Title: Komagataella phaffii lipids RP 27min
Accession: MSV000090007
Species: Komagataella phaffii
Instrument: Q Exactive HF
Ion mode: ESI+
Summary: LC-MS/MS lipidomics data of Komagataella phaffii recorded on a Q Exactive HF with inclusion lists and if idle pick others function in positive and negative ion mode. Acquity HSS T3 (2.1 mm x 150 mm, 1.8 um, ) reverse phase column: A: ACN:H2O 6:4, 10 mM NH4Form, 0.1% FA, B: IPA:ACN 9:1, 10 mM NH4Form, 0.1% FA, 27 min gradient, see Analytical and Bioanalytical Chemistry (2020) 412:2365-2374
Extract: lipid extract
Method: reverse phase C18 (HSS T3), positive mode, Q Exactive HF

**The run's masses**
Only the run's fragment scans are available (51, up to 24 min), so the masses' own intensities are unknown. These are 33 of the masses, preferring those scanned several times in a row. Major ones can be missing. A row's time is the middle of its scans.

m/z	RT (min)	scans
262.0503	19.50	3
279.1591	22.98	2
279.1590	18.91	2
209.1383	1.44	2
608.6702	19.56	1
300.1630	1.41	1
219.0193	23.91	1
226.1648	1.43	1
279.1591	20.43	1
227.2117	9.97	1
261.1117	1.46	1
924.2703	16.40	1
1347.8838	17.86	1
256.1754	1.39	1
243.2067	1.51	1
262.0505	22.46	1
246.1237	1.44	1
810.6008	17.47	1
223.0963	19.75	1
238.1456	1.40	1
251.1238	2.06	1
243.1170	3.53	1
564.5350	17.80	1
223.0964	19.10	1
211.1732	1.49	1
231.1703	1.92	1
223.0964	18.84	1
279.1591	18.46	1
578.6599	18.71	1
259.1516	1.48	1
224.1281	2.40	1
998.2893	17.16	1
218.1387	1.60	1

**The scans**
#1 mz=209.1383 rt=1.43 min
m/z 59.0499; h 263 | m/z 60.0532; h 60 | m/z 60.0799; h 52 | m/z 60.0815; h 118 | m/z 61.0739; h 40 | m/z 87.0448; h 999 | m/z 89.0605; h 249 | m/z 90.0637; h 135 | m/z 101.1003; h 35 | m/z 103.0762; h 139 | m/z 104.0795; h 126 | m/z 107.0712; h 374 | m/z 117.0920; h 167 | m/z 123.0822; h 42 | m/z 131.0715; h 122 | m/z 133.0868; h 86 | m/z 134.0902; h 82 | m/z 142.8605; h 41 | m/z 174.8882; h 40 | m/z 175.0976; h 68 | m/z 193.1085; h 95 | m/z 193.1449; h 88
Ion C9H21O5+, likely [M+H]+ of C9H20O5; structure open. Class: Organooxygen compounds.
Candidates for C9H20O5 [M+H]+, with the chance of each:
  COCCOCCOCCOCCO 0.43
  3-[2-[2-(2-hydroxyethoxy)ethoxy]ethoxy]propan-1-ol, OCCCOCCOCCOCCO (in silico) 0.03
  none of these 0.54
Fragment ions:
  193.1085 = C8H17O5+ (CH4 lost)
  175.0976 = C8H15O4+
  133.0868 = C6H13O3+ (C3H8O2 lost)
  131.0715 = C6H11O3+
  123.0822 = C8H11O+
  117.0920 = C6H13O2+ (C3H8O3 lost)
  107.0712 = C4H11O3+
  103.0762 = C5H11O2+
  89.0605 = C4H9O2+
  87.0448 = C4H7O2+
  59.0499 = C3H7O+

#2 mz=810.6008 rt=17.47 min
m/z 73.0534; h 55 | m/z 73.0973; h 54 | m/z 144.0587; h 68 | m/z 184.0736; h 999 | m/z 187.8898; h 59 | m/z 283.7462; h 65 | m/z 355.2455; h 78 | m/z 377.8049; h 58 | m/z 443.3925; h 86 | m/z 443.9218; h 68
Level 3: PC 38:4 | C46H84NO8P | [M+H]+. Only the total of carbons and double bonds is known.
Fragment ions:
  443.3925 = C30H51O2+
  355.2455 = C27H31+

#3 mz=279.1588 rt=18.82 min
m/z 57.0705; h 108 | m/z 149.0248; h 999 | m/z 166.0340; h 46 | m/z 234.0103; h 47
Ion C16H23O4+, likely [M+H]+ of C16H22O4; structure open.
Fragment ions:
  149.0248 = C8H5O3+
  57.0705 = C4H9+

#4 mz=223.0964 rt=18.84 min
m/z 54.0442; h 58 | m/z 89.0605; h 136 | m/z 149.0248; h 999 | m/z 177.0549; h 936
[M+H]+ of C12H14O4; a weak lead is Diethyl phthalate, CCOC(=O)c1ccccc1C(=O)OCC or something close to it.
Candidates for C12H14O4 [M+H]+, with the chance of each:
  Diethyl phthalate, CCOC(=O)c1ccccc1C(=O)OCC 0.48
  none of these 0.52
Fragment ions:
  149.0248 = C8H5O3+ (C4H10O lost)
  89.0605 = C4H9O2+

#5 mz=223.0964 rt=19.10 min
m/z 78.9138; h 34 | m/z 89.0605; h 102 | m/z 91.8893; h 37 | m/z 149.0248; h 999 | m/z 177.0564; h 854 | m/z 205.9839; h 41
Tentatively Diethyl phthalate, CCOC(=O)c1ccccc1C(=O)OCC (C12H14O4, [M+H]+).
Candidates for C12H14O4 [M+H]+, with the chance of each:
  Diethyl phthalate, CCOC(=O)c1ccccc1C(=O)OCC 0.61
  Monobutyl phthalate, CCCCOC(=O)c1ccccc1C(=O)O 0.03
  none of these 0.36
Fragment ions:
  177.0564 = C10H9O3+ (C2H6O lost)
  149.0248 = C8H5O3+ (C4H10O lost)
  89.0605 = C4H9O2+

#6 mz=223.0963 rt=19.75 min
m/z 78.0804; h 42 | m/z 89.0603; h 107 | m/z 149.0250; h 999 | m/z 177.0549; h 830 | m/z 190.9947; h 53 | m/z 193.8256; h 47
Tentatively Diethyl phthalate, CCOC(=O)c1ccccc1C(=O)OCC (C12H14O4, [M+H]+).
Candidates for C12H14O4 [M+H]+, with the chance of each:
  Diethyl phthalate, CCOC(=O)c1ccccc1C(=O)OCC 0.61
  Monobutyl phthalate, CCCCOC(=O)c1ccccc1C(=O)O 0.04
  none of these 0.35
Fragment ions:
  149.0250 = C8H5O3+ (C4H10O lost)
  89.0603 = C4H9O2+

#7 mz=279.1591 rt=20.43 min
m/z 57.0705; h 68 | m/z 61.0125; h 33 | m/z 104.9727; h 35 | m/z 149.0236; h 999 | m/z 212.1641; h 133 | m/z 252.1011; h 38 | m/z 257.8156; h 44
[M+H]+ of C16H22O4; a weak lead is Dibutyl phthalate, CCCCOC(=O)c1ccccc1C(=O)OCCCC or something close to it.

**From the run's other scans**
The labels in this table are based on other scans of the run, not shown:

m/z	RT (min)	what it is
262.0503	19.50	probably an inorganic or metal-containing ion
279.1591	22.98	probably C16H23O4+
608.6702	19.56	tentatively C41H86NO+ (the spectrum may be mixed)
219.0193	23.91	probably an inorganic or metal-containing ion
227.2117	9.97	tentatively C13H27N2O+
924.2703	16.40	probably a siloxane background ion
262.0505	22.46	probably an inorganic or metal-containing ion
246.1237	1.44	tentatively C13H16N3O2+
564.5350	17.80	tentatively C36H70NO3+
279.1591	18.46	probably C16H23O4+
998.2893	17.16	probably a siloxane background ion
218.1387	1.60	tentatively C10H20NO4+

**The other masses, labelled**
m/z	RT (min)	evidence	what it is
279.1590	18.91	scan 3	probably C16H22O4 [M+H]+
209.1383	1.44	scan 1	probably C9H20O5 [M+H]+
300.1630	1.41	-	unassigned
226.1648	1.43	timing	probably [M+NH4]+ of the molecule that gives 209.1383 (C9H20O5)
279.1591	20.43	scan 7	tentatively Dibutyl phthalate or an isomer, C16H22O4 [M+H]+, usually a lab contaminant
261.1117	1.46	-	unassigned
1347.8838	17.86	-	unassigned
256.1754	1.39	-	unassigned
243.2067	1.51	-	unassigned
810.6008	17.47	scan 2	PC 38:4, C46H84NO8P [M+H]+
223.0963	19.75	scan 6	tentatively Diethyl phthalate, C12H14O4 [M+H]+, usually a lab contaminant
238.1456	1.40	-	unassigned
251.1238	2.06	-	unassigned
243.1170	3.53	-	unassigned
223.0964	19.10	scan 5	tentatively Diethyl phthalate, C12H14O4 [M+H]+, usually a lab contaminant
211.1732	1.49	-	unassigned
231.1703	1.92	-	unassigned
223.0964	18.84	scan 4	tentatively Diethyl phthalate or an isomer, C12H14O4 [M+H]+, usually a lab contaminant
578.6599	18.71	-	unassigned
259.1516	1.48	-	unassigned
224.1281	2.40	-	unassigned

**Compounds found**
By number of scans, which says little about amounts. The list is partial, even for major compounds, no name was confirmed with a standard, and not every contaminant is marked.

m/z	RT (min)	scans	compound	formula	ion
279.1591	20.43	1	tentatively Dibutyl phthalate or an isomer, usually a lab contaminant	C16H22O4	[M+H]+
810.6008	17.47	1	PC 38:4	C46H84NO8P	[M+H]+
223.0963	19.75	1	tentatively Diethyl phthalate, usually a lab contaminant	C12H14O4	[M+H]+